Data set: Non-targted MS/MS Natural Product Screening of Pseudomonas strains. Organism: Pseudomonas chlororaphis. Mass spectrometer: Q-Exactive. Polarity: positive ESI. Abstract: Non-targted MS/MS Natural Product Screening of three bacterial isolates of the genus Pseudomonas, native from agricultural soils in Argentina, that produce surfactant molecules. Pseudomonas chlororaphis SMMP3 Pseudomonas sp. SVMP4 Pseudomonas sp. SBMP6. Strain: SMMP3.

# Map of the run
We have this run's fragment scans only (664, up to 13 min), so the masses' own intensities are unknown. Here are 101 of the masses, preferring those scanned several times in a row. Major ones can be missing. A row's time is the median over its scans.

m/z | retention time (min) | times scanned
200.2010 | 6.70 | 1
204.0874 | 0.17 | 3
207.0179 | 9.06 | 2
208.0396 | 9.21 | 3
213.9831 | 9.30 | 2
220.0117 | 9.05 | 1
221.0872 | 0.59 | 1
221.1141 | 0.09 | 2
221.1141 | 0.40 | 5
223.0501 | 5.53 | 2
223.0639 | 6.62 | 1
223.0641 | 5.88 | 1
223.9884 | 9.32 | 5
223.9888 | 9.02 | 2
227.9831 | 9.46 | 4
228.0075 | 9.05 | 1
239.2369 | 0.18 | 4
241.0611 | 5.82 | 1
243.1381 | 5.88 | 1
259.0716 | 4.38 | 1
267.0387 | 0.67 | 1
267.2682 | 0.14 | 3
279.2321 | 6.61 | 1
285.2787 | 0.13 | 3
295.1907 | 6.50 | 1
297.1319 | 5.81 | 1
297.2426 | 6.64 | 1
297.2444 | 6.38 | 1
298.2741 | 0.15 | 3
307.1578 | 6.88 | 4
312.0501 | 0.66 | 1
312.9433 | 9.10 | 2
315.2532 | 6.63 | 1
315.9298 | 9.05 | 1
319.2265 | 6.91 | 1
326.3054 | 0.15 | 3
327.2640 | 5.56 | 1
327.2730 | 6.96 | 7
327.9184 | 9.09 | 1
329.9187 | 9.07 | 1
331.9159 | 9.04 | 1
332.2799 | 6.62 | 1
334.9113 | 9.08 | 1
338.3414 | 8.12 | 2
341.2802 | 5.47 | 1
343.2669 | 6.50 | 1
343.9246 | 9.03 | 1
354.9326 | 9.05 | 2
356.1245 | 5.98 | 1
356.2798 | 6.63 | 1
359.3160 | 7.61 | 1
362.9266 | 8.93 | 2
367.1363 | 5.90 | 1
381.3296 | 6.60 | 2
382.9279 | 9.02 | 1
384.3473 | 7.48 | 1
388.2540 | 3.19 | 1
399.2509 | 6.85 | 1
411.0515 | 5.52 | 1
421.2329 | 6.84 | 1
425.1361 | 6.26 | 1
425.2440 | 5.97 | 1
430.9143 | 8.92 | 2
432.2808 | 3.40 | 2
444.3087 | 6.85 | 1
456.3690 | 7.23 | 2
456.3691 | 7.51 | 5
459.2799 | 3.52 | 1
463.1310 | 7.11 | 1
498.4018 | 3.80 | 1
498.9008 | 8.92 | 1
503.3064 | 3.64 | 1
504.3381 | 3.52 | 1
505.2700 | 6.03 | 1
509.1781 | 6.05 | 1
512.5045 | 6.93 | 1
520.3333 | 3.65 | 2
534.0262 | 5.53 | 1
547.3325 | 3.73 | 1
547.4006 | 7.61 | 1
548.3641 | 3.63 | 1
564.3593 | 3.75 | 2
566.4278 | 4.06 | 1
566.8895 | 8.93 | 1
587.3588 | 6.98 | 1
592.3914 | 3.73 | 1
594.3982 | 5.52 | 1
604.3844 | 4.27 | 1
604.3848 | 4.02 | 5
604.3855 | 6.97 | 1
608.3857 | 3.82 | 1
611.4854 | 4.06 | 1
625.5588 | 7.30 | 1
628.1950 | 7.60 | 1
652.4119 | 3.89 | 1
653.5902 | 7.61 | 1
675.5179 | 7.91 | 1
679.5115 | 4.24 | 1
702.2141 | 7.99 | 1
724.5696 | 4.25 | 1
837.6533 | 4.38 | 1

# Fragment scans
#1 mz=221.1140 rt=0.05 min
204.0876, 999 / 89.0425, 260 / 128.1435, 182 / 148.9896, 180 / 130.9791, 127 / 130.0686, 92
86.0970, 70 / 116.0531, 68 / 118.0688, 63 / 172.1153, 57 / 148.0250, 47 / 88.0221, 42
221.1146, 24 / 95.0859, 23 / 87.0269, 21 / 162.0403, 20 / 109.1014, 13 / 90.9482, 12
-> [M+H]+ of C9H20N2S2; best candidate, uncertain: amino N,N-dibutylcarbamodithioate, CCCCN(CCCC)C(=S)SN.
Peaks: 221.1146: C9H21N2S2+ precursor; 204.0876: C9H18NS2+ loss of NH3; 172.1153: C9H18NS+ loss of H3NS; 148.0250: C5H10NS2+ loss of C4H11N; 130.0686: C6H12NS+ loss of C3H9NS; 128.1435: C8H18N+ loss of CH3NS2; 118.0688: C5H12NS+; 116.0531: C5H10NS+; 89.0425: C4H9S+; 88.0221: C3H6NS+; 86.0970: C5H12N+
Possible structures for C9H20N2S2 [M+H]+ (probability): 0.59 amino N,N-dibutylcarbamodithioate, CCCCN(CCCC)C(=S)SN; 0.41 none of these

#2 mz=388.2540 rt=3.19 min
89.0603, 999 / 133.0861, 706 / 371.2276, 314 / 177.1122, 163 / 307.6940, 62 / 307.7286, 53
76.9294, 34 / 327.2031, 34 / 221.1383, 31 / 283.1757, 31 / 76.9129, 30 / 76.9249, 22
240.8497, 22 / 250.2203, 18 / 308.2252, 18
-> Best structure, with high confidence: Octaethylene glycol, OCCOCCOCCOCCOCCOCCOCCOCCO (C16H34O9, [M+NH4]+). Likely class: Organooxygen compounds.
Peaks: 371.2276: C16H35O9+ loss of NH3; 177.1122: C8H17O4+; 133.0861: C6H13O3+; 89.0603: C4H9O2+
Possible structures for C16H34O9 [M+NH4]+ (probability): 0.90 Octaethylene glycol, OCCOCCOCCOCCOCCOCCOCCOCCO; 0.10 none of these

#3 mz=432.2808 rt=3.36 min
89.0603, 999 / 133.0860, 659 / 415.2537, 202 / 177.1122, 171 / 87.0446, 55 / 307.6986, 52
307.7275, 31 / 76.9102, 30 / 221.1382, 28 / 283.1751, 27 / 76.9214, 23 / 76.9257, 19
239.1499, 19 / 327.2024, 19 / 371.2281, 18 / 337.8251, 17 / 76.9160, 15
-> [M+NH4]+ of C18H38O10, probably Nonaethylene glycol, OCCOCCOCCOCCOCCOCCOCCOCCOCCO. Likely class: Organooxygen compounds.
Peaks: 415.2537: C18H39O10+ loss of NH3; 177.1122: C8H17O4+; 133.0860: C6H13O3+; 89.0603: C4H9O2+; 87.0446: C4H7O2+
Possible structures for C18H38O10 [M+NH4]+ (probability): 0.88 Nonaethylene glycol, OCCOCCOCCOCCOCCOCCOCCOCCOCCO; 0.12 none of these

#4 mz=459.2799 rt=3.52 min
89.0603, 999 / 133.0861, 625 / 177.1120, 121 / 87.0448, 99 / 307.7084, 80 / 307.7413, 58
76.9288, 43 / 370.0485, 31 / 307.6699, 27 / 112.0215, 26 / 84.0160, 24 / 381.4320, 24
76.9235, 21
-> [M+H]+ of C20H42O11, probably decaethylene glycol, OCCOCCOCCOCCOCCOCCOCCOCCOCCOCCO.
Peaks: 177.1120: C8H17O4+; 133.0861: C6H13O3+; 89.0603: C4H9O2+; 87.0448: C4H7O2+
Possible structures for C20H42O11 [M+H]+ (probability): 0.90 decaethylene glycol, OCCOCCOCCOCCOCCOCCOCCOCCOCCOCCO; 0.10 none of these

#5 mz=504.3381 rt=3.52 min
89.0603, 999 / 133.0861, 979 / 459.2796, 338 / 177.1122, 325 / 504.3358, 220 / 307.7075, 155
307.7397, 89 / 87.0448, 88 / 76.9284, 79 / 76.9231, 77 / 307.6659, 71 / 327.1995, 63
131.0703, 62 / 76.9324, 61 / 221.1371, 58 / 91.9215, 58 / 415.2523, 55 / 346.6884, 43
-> [M+NH4]+ of C22H46O11; best candidate, uncertain: CCOCCOCCOCCOCCOCCOCCOCCOCCOCCOCCO.
Peaks: 504.3358: C22H50NO11+ precursor; 459.2796: C20H43O11+ loss of C2H7N; 177.1122: C8H17O4+; 133.0861: C6H13O3+; 131.0703: C6H11O3+; 89.0603: C4H9O2+; 87.0448: C4H7O2+
Possible structures for C22H46O11 [M+NH4]+ (probability): 0.62 CCOCCOCCOCCOCCOCCOCCOCCOCCOCCOCCO; 0.03 OCCOCCOCCOCCOCCCCOCCOCCOCCOCCOCCO; 0.35 none of these

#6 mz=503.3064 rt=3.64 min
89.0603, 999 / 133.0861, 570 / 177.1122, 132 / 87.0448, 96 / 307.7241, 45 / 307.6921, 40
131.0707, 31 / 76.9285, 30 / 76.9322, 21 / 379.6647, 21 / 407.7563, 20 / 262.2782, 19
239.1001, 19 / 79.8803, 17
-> undecaethylene glycol, C22H46O12, [M+H]+, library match (level 2). SMILES OCCOCCOCCOCCOCCOCCOCCOCCOCCOCCOCCO.
Peaks: 177.1122: C8H17O4+; 133.0861: C6H13O3+; 131.0707: C6H11O3+; 89.0603: C4H9O2+; 87.0448: C4H7O2+

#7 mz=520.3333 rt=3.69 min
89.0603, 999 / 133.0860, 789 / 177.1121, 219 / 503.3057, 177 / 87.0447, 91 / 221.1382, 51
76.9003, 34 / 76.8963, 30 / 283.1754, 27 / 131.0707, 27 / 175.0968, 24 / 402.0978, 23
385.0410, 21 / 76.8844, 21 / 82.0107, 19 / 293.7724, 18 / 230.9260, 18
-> Elutes with scan 6, and together they fit one molecule, C22H46O12, as [M+H]+ there and [M+NH4]+ here. Putatively undecaethylene glycol (C22H46O12, [M+NH4]+): OCCOCCOCCOCCOCCOCCOCCOCCOCCOCCOCCO.
Peaks: 503.3057: C22H47O12+ loss of NH3; 221.1382: C10H21O5+; 177.1121: C8H17O4+; 175.0968: C8H15O4+; 133.0860: C6H13O3+; 131.0707: C6H11O3+; 89.0603: C4H9O2+; 87.0447: C4H7O2+

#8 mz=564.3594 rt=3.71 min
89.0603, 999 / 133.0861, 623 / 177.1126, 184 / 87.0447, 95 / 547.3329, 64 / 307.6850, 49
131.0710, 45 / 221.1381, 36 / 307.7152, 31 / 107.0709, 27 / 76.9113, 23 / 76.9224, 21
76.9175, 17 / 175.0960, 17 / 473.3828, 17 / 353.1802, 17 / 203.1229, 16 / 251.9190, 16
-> C24H50O13, [M+NH4]+: dodecaethylene glycol or an isomer (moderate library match). OCCOCCOCCOCCOCCOCCOCCOCCOCCOCCOCCOCCO.
Peaks: 547.3329: C24H51O13+ loss of NH3; 221.1381: C10H21O5+; 177.1126: C8H17O4+; 133.0861: C6H13O3+; 131.0710: C6H11O3+; 89.0603: C4H9O2+; 87.0447: C4H7O2+

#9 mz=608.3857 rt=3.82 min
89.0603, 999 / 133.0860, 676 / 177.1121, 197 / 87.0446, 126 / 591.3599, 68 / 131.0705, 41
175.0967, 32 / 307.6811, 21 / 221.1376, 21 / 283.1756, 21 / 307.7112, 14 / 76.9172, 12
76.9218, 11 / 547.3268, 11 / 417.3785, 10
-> Best structure, with high confidence: HO-PEG13-OH, OCCOCCOCCOCCOCCOCCOCCOCCOCCOCCOCCOCCOCCO (C26H54O14, [M+NH4]+).
Peaks: 591.3599: C26H55O14+ loss of NH3; 177.1121: C8H17O4+; 133.0860: C6H13O3+; 131.0705: C6H11O3+; 89.0603: C4H9O2+; 87.0446: C4H7O2+
Possible structures for C26H54O14 [M+NH4]+ (probability): 0.97 HO-PEG13-OH, OCCOCCOCCOCCOCCOCCOCCOCCOCCOCCOCCOCCOCCO; 0.03 none of these

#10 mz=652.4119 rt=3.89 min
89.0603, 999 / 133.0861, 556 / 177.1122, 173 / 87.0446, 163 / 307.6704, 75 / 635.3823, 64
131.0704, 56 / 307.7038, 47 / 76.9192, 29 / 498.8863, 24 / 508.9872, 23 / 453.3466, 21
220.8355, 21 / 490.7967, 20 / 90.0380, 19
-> Formula C28H58O15, ion [M+NH4]+. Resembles HO-PEG14-OH (OCCOCCOCCOCCOCCOCCOCCOCCOCCOCCOCCOCCOCCOCCO) but not peak for peak; possibly an isomer.
Peaks: 177.1122: C8H17O4+; 133.0861: C6H13O3+; 131.0704: C6H11O3+; 89.0603: C4H9O2+; 87.0446: C4H7O2+

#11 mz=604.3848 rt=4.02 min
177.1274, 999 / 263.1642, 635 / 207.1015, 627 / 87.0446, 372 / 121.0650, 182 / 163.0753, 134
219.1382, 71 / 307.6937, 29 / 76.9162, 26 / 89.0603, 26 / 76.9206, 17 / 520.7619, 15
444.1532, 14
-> Cc1cc(CCC(=O)OCCOCCOCCOC(=O)CCc2cc(C)c(O)c(C(C)(C)C)c2)cc(C(C)(C)C)c1O or a close isomer (C34H50O8, [M+NH4]+).
Peaks: 263.1642: C16H23O3+; 219.1382: C14H19O2+; 207.1015: C12H15O3+; 177.1274: C12H17O+; 163.0753: C10H11O2+; 121.0650: C8H9O+; 87.0446: C4H7O2+
Possible structures for C34H50O8 [M+NH4]+ (probability): 0.42 Cc1cc(CCC(=O)OCCOCCOCCOC(=O)CCc2cc(C)c(O)c(C(C)(C)C)c2)cc(C(C)(C)C)c1O; 0.58 none of these

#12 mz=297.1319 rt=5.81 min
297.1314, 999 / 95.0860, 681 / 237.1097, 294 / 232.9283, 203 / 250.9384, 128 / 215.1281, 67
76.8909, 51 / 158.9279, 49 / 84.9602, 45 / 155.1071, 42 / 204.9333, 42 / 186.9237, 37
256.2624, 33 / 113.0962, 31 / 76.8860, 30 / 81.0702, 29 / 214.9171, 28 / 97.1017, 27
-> Likely formula C13H22O6 ([M+Na]+, ion C13H22NaO6+). Likely class: Carboxylic acids and derivatives.
Peaks: 297.1314: C13H22NaO6+ precursor; 237.1097: C11H18NaO4+ loss of C2H4O2; 215.1281: C11H19O4+ loss of C2H3NaO2; 155.1071: C9H15O2+; 113.0962: C7H13O+; 97.1017: C7H13+; 95.0860: C7H11+; 81.0702: C6H9+
Possible structures for C13H22O6 [M+Na]+ (probability): 0.14 2,2-bis(acetyloxymethyl)pentyl acetate, CCCC(COC(C)=O)(COC(C)=O)COC(C)=O; 0.06 4,7-diacetyloxyheptyl acetate, CC(=O)OCCCC(CCCOC(C)=O)OC(C)=O; 0.06 (3,5-diacetyloxy-2,4-dimethylpentyl) acetate, CC(=O)OCC(C)C(OC(C)=O)C(C)COC(C)=O; 0.06 CCCCC(OC(C)=O)C(COC(C)=O)OC(C)=O (in silico); 0.68 none of these

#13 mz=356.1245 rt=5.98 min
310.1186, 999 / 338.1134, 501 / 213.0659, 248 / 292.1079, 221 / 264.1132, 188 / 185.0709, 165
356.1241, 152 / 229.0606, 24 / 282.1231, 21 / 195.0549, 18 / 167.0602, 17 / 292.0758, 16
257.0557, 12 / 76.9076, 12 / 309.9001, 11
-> Likely formula C18H17N3O5 ([M+H]+, ion C18H18N3O5+).
Peaks: 356.1241: C18H18N3O5+ precursor; 338.1134: C18H16N3O4+ loss of H2O; 310.1186: C17H16N3O3+ loss of CH2O2; 292.1079: C17H14N3O2+ loss of CH2O2 + H2O; 264.1132: C16H14N3O+ loss of C2H4O4; 213.0659: C12H9N2O2+; 185.0709: C11H9N2O+

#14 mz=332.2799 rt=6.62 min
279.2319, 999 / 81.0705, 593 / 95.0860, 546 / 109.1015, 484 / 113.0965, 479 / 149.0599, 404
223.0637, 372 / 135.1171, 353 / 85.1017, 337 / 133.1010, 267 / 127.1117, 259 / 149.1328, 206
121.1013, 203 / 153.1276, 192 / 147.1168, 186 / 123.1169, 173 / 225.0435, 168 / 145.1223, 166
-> Likely formula C18H34O4 ([M+NH4]+, ion C18H38NO4+).
Peaks: 279.2319: C18H31O2+ loss of 2 H2O + NH3; 153.1276: C10H17O+; 149.1328: C11H17+; 147.1168: C11H15+; 145.1223: C8H17O2+; 135.1171: C10H15+; 133.1010: C10H13+; 127.1117: C8H15O+; 123.1169: C9H15+; 121.1013: C9H13+; 113.0965: C7H13O+; 109.1015: C8H13+; 95.0860: C7H11+; 85.1017: C6H13+; 81.0705: C6H9+

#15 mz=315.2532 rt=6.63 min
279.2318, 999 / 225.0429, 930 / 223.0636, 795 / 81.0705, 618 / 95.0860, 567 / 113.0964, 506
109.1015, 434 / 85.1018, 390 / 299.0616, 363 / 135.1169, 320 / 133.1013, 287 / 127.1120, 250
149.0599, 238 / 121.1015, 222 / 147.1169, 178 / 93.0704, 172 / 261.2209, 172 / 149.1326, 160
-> Elutes with scan 14, and the two masses fit one molecule, C18H34O4, as [M+NH4]+ there and [M+H]+ here. So this ion is probably C18H35O4+.
Peaks: 279.2318: C18H31O2+ loss of 2 H2O; 149.1326: C11H17+; 147.1169: C11H15+; 135.1169: C10H15+; 133.1013: C10H13+; 127.1120: C8H15O+; 121.1015: C9H13+; 113.0964: C7H13O+; 109.1015: C8H13+; 95.0860: C7H11+; 93.0704: C7H9+; 85.1018: C6H13+; 81.0705: C6H9+

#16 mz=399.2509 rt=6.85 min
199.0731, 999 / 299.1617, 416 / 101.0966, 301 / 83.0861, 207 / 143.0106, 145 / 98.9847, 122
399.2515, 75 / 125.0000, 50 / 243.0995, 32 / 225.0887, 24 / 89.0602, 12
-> Neutral formula C18H39O7P ([M+H]+); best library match Tri(butoxyethyl)phosphate, SMILES O(CCCC)CCOP(=O)(OCCOCCCC)OCCOCCCC.
Peaks: 399.2515: C18H40O7P+ precursor; 299.1617: C12H28O6P+; 243.0995: C8H20O6P+; 225.0887: C8H18O5P+; 199.0731: C6H16O5P+; 143.0106: C2H8O5P+; 125.0000: C2H6O4P+; 101.0966: C6H13O+; 98.9847: H4O4P+; 83.0861: C6H11+

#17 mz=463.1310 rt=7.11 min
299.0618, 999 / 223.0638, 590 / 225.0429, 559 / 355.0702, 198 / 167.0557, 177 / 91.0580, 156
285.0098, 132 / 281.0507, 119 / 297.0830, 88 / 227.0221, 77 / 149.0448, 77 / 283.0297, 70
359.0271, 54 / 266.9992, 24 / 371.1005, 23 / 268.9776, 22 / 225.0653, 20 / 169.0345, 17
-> [M+H-2H2O]+ of C23H25F3N2O5S; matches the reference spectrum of O=S(=O)(c1cccc2c1CC(C(=O)O)C2)N1C(C)CN(c2ccc(OC(F)(F)F)cc2)CC1C. Isomers are not excluded.
Peaks: 355.0702: C19H10F3N2O2+; 299.0618: C16H13NO3S+•; 297.0830: C20H10FN2+; 91.0580: C4H11S+

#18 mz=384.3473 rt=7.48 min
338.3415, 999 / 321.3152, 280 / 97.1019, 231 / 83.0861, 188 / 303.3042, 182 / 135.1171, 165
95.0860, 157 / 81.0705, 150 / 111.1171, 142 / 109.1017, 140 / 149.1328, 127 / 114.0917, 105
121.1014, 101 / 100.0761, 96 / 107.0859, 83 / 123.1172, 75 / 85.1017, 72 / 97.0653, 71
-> Likely formula C23H45NO3 ([M+H]+, ion C23H46NO3+).
Peaks: 338.3415: C22H44NO+ loss of CH2O2; 321.3152: C22H41O+ loss of CH5NO2; 149.1328: C11H17+; 135.1171: C10H15+; 123.1172: C9H15+; 121.1014: C9H13+; 114.0917: C6H12NO+; 111.1171: C8H15+; 109.1017: C8H13+; 107.0859: C8H11+; 100.0761: C5H10NO+; 97.1019: C7H13+; 97.0653: C6H9O+; 95.0860: C7H11+; 85.1017: C6H13+; 83.0861: C6H11+; 81.0705: C6H9+
Possible structures for C23H45NO3 [M+H]+ (probability): 0.14 23-amino-23-oxotricosanoic acid, NC(=O)CCCCCCCCCCCCCCCCCCCCCC(=O)O; 0.86 none of these

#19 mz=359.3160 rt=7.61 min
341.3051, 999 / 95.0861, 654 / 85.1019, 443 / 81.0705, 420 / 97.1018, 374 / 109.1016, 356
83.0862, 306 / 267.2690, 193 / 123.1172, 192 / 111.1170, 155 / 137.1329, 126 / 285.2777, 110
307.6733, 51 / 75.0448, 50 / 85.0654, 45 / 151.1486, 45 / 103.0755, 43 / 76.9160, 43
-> [M+H]+ of C21H42O4. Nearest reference: MG 18:0; the fit is partial.
Peaks: 341.3051: C21H41O3+ loss of H2O; 267.2690: C18H35O+ loss of C3H8O3; 151.1486: C11H19+; 137.1329: C10H17+; 123.1172: C9H15+; 111.1170: C8H15+; 109.1016: C8H13+; 103.0755: C5H11O2+; 97.1018: C7H13+; 95.0861: C7H11+; 85.1019: C6H13+; 85.0654: C5H9O+; 83.0862: C6H11+; 81.0705: C6H9+; 75.0448: C3H7O2+

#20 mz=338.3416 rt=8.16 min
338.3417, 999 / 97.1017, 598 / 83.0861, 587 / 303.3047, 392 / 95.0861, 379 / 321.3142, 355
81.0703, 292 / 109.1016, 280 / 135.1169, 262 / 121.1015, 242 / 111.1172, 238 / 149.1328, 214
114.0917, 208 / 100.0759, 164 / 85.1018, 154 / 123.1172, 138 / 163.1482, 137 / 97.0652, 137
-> Likely formula C22H43NO ([M+H]+, ion C22H44NO+).
Peaks: 338.3417: C22H44NO+ precursor; 303.3047: C22H39+ loss of H2O + NH3; 163.1482: C12H19+; 149.1328: C11H17+; 135.1169: C10H15+; 123.1172: C9H15+; 121.1015: C9H13+; 114.0917: C6H12NO+; 111.1172: C8H15+; 109.1016: C8H13+; 100.0759: C5H10NO+; 97.1017: C7H13+; 97.0652: C6H9O+; 95.0861: C7H11+; 85.1018: C6H13+; 83.0861: C6H11+; 81.0703: C6H9+

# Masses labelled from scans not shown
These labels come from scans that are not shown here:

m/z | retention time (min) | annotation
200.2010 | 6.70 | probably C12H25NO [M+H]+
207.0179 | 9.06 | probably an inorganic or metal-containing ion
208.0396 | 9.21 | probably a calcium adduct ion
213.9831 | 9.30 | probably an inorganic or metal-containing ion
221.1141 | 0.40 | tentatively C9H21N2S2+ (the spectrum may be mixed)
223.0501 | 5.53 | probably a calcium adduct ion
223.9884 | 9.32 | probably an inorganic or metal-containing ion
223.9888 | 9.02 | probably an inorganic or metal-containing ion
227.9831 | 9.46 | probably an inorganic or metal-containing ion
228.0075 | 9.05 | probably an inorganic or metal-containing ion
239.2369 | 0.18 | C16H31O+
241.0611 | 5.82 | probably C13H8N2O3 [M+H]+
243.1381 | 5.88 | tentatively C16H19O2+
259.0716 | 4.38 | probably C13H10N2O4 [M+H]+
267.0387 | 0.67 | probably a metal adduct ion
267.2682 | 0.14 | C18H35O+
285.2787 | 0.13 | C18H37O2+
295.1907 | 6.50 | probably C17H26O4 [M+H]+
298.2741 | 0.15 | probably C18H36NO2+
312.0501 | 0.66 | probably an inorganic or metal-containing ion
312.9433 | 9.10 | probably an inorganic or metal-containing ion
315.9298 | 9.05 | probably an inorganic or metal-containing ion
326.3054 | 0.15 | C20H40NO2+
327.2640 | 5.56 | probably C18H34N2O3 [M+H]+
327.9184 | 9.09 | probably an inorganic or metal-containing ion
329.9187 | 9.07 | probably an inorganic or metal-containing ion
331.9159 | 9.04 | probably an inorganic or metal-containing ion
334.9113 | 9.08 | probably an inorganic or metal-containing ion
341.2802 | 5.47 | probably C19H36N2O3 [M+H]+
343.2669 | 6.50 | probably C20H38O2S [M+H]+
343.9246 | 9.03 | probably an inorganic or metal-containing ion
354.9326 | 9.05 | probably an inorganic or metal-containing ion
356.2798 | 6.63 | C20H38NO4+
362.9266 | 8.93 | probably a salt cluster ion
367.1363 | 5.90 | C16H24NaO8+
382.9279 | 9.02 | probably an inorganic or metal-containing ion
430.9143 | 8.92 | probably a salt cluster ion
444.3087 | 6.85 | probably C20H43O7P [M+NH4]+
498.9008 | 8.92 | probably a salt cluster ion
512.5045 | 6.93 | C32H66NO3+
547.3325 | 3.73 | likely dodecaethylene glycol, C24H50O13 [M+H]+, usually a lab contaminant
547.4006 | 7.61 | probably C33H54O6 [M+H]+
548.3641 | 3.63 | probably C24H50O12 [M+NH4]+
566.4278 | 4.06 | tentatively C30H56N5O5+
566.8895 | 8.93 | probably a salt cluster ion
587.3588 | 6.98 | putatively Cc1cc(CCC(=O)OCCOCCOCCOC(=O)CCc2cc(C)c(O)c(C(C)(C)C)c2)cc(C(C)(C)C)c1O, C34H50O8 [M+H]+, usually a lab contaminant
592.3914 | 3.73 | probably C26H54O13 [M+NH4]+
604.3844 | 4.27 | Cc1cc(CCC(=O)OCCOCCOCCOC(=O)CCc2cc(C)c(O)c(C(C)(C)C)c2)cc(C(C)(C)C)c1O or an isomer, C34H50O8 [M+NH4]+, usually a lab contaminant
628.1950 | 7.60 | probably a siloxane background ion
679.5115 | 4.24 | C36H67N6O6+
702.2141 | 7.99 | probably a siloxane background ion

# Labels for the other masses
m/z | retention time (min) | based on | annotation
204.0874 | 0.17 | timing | probably [M+H-NH3]+ of the molecule that gives 221.1141 (tentatively amino N,N-dibutylcarbamodithioate)
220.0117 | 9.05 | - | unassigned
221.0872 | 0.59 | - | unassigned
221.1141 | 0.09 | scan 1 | tentatively amino N,N-dibutylcarbamodithioate, C9H20N2S2 [M+H]+
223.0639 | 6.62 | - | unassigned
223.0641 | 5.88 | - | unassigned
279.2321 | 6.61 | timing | probably [M+H-2H2O]+ of the molecule that gives 315.2532 (C18H34O4)
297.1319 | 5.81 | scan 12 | probably C13H22O6 [M+Na]+
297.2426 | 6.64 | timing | probably [M+H-H2O]+ of the molecule that gives 315.2532 (C18H34O4)
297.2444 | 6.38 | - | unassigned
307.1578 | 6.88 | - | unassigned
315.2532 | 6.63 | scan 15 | probably C18H34O4 [M+H]+
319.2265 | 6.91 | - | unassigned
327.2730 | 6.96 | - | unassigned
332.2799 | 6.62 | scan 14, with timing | probably [M+NH4]+ of the molecule that gives 315.2532 (C18H34O4)
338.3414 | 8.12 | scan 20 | probably C22H43NO [M+H]+
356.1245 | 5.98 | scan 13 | probably C18H17N3O5 [M+H]+
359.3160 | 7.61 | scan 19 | tentatively MG 18:0 or an isomer, C21H42O4 [M+H]+
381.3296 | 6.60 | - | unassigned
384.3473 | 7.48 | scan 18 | probably C23H45NO3 [M+H]+
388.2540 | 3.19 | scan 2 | Octaethylene glycol, C16H34O9 [M+NH4]+, usually a lab contaminant
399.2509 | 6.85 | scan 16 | putatively Tri(butoxyethyl)phosphate, C18H39O7P [M+H]+, usually a lab contaminant
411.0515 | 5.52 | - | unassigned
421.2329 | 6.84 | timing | probably [M+Na]+ of the molecule that gives 399.2509 (putatively Tri(butoxyethyl)phosphate), usually a lab contaminant
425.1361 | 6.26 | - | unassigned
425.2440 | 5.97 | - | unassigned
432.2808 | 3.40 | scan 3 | likely Nonaethylene glycol, C18H38O10 [M+NH4]+, usually a lab contaminant
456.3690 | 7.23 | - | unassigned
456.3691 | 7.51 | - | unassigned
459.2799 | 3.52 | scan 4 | likely decaethylene glycol, C20H42O11 [M+H]+, usually a lab contaminant
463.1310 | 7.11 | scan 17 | putatively CC1CN(c2ccc(OC(F)(F)F)cc2)CC(C)N1S(=O)(=O)c1cccc2c1CC(C(=O)O)C2, C23H25F3N2O5S [M+H-2H2O]+
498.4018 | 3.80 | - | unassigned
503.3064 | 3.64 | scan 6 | putatively undecaethylene glycol, C22H46O12 [M+H]+, usually a lab contaminant
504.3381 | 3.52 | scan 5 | tentatively CCOCCOCCOCCOCCOCCOCCOCCOCCOCCOCCO, C22H46O11 [M+NH4]+, usually a lab contaminant
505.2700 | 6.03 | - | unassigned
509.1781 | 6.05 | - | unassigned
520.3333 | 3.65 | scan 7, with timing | probably [M+NH4]+ of the molecule that gives 503.3064 (putatively undecaethylene glycol), usually a lab contaminant
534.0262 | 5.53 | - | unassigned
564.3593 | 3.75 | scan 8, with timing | probably [M+NH4]+ of the molecule that gives 547.3325 (likely dodecaethylene glycol), usually a lab contaminant
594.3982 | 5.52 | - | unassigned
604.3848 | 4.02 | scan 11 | Cc1cc(CCC(=O)OCCOCCOCCOC(=O)CCc2cc(C)c(O)c(C(C)(C)C)c2)cc(C(C)(C)C)c1O or an isomer, C34H50O8 [M+NH4]+, usually a lab contaminant
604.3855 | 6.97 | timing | probably [M+NH4]+ of the molecule that gives 587.3588 (C34H50O8), usually a lab contaminant
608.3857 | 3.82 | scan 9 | HO-PEG13-OH, C26H54O14 [M+NH4]+, usually a lab contaminant
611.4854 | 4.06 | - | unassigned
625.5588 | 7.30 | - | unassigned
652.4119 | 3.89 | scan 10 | tentatively HO-PEG14-OH or an isomer, C28H58O15 [M+NH4]+, usually a lab contaminant
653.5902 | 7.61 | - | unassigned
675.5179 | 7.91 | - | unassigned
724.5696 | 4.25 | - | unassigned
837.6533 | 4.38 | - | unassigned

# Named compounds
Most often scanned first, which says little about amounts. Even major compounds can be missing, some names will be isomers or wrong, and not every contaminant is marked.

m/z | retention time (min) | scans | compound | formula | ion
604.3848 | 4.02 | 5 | Cc1cc(CCC(=O)OCCOCCOCCOC(=O)CCc2cc(C)c(O)c(C(C)(C)C)c2)cc(C(C)(C)C)c1O or an isomer, usually a lab contaminant | C34H50O8 | [M+NH4]+
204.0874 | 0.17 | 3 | tentatively amino N,N-dibutylcarbamodithioate | C9H20N2S2 | probably [M+H-NH3]+
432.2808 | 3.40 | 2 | likely Nonaethylene glycol, usually a lab contaminant | C18H38O10 | [M+NH4]+
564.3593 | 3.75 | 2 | likely dodecaethylene glycol, usually a lab contaminant | C24H50O13 | probably [M+NH4]+
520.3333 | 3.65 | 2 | putatively undecaethylene glycol, usually a lab contaminant | C22H46O12 | probably [M+NH4]+
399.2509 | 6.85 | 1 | putatively Tri(butoxyethyl)phosphate, usually a lab contaminant | C18H39O7P | [M+H]+
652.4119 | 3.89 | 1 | tentatively HO-PEG14-OH or an isomer, usually a lab contaminant | C28H58O15 | [M+NH4]+
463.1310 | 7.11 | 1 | putatively CC1CN(c2ccc(OC(F)(F)F)cc2)CC(C)N1S(=O)(=O)c1cccc2c1CC(C(=O)O)C2 | C23H25F3N2O5S | [M+H-2H2O]+
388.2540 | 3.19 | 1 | Octaethylene glycol, usually a lab contaminant | C16H34O9 | [M+NH4]+
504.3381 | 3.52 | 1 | tentatively CCOCCOCCOCCOCCOCCOCCOCCOCCOCCOCCO, usually a lab contaminant | C22H46O11 | [M+NH4]+
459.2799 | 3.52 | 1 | likely decaethylene glycol, usually a lab contaminant | C20H42O11 | [M+H]+
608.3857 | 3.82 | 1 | HO-PEG13-OH, usually a lab contaminant | C26H54O14 | [M+NH4]+
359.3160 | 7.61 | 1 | tentatively MG 18:0 or an isomer | C21H42O4 | [M+H]+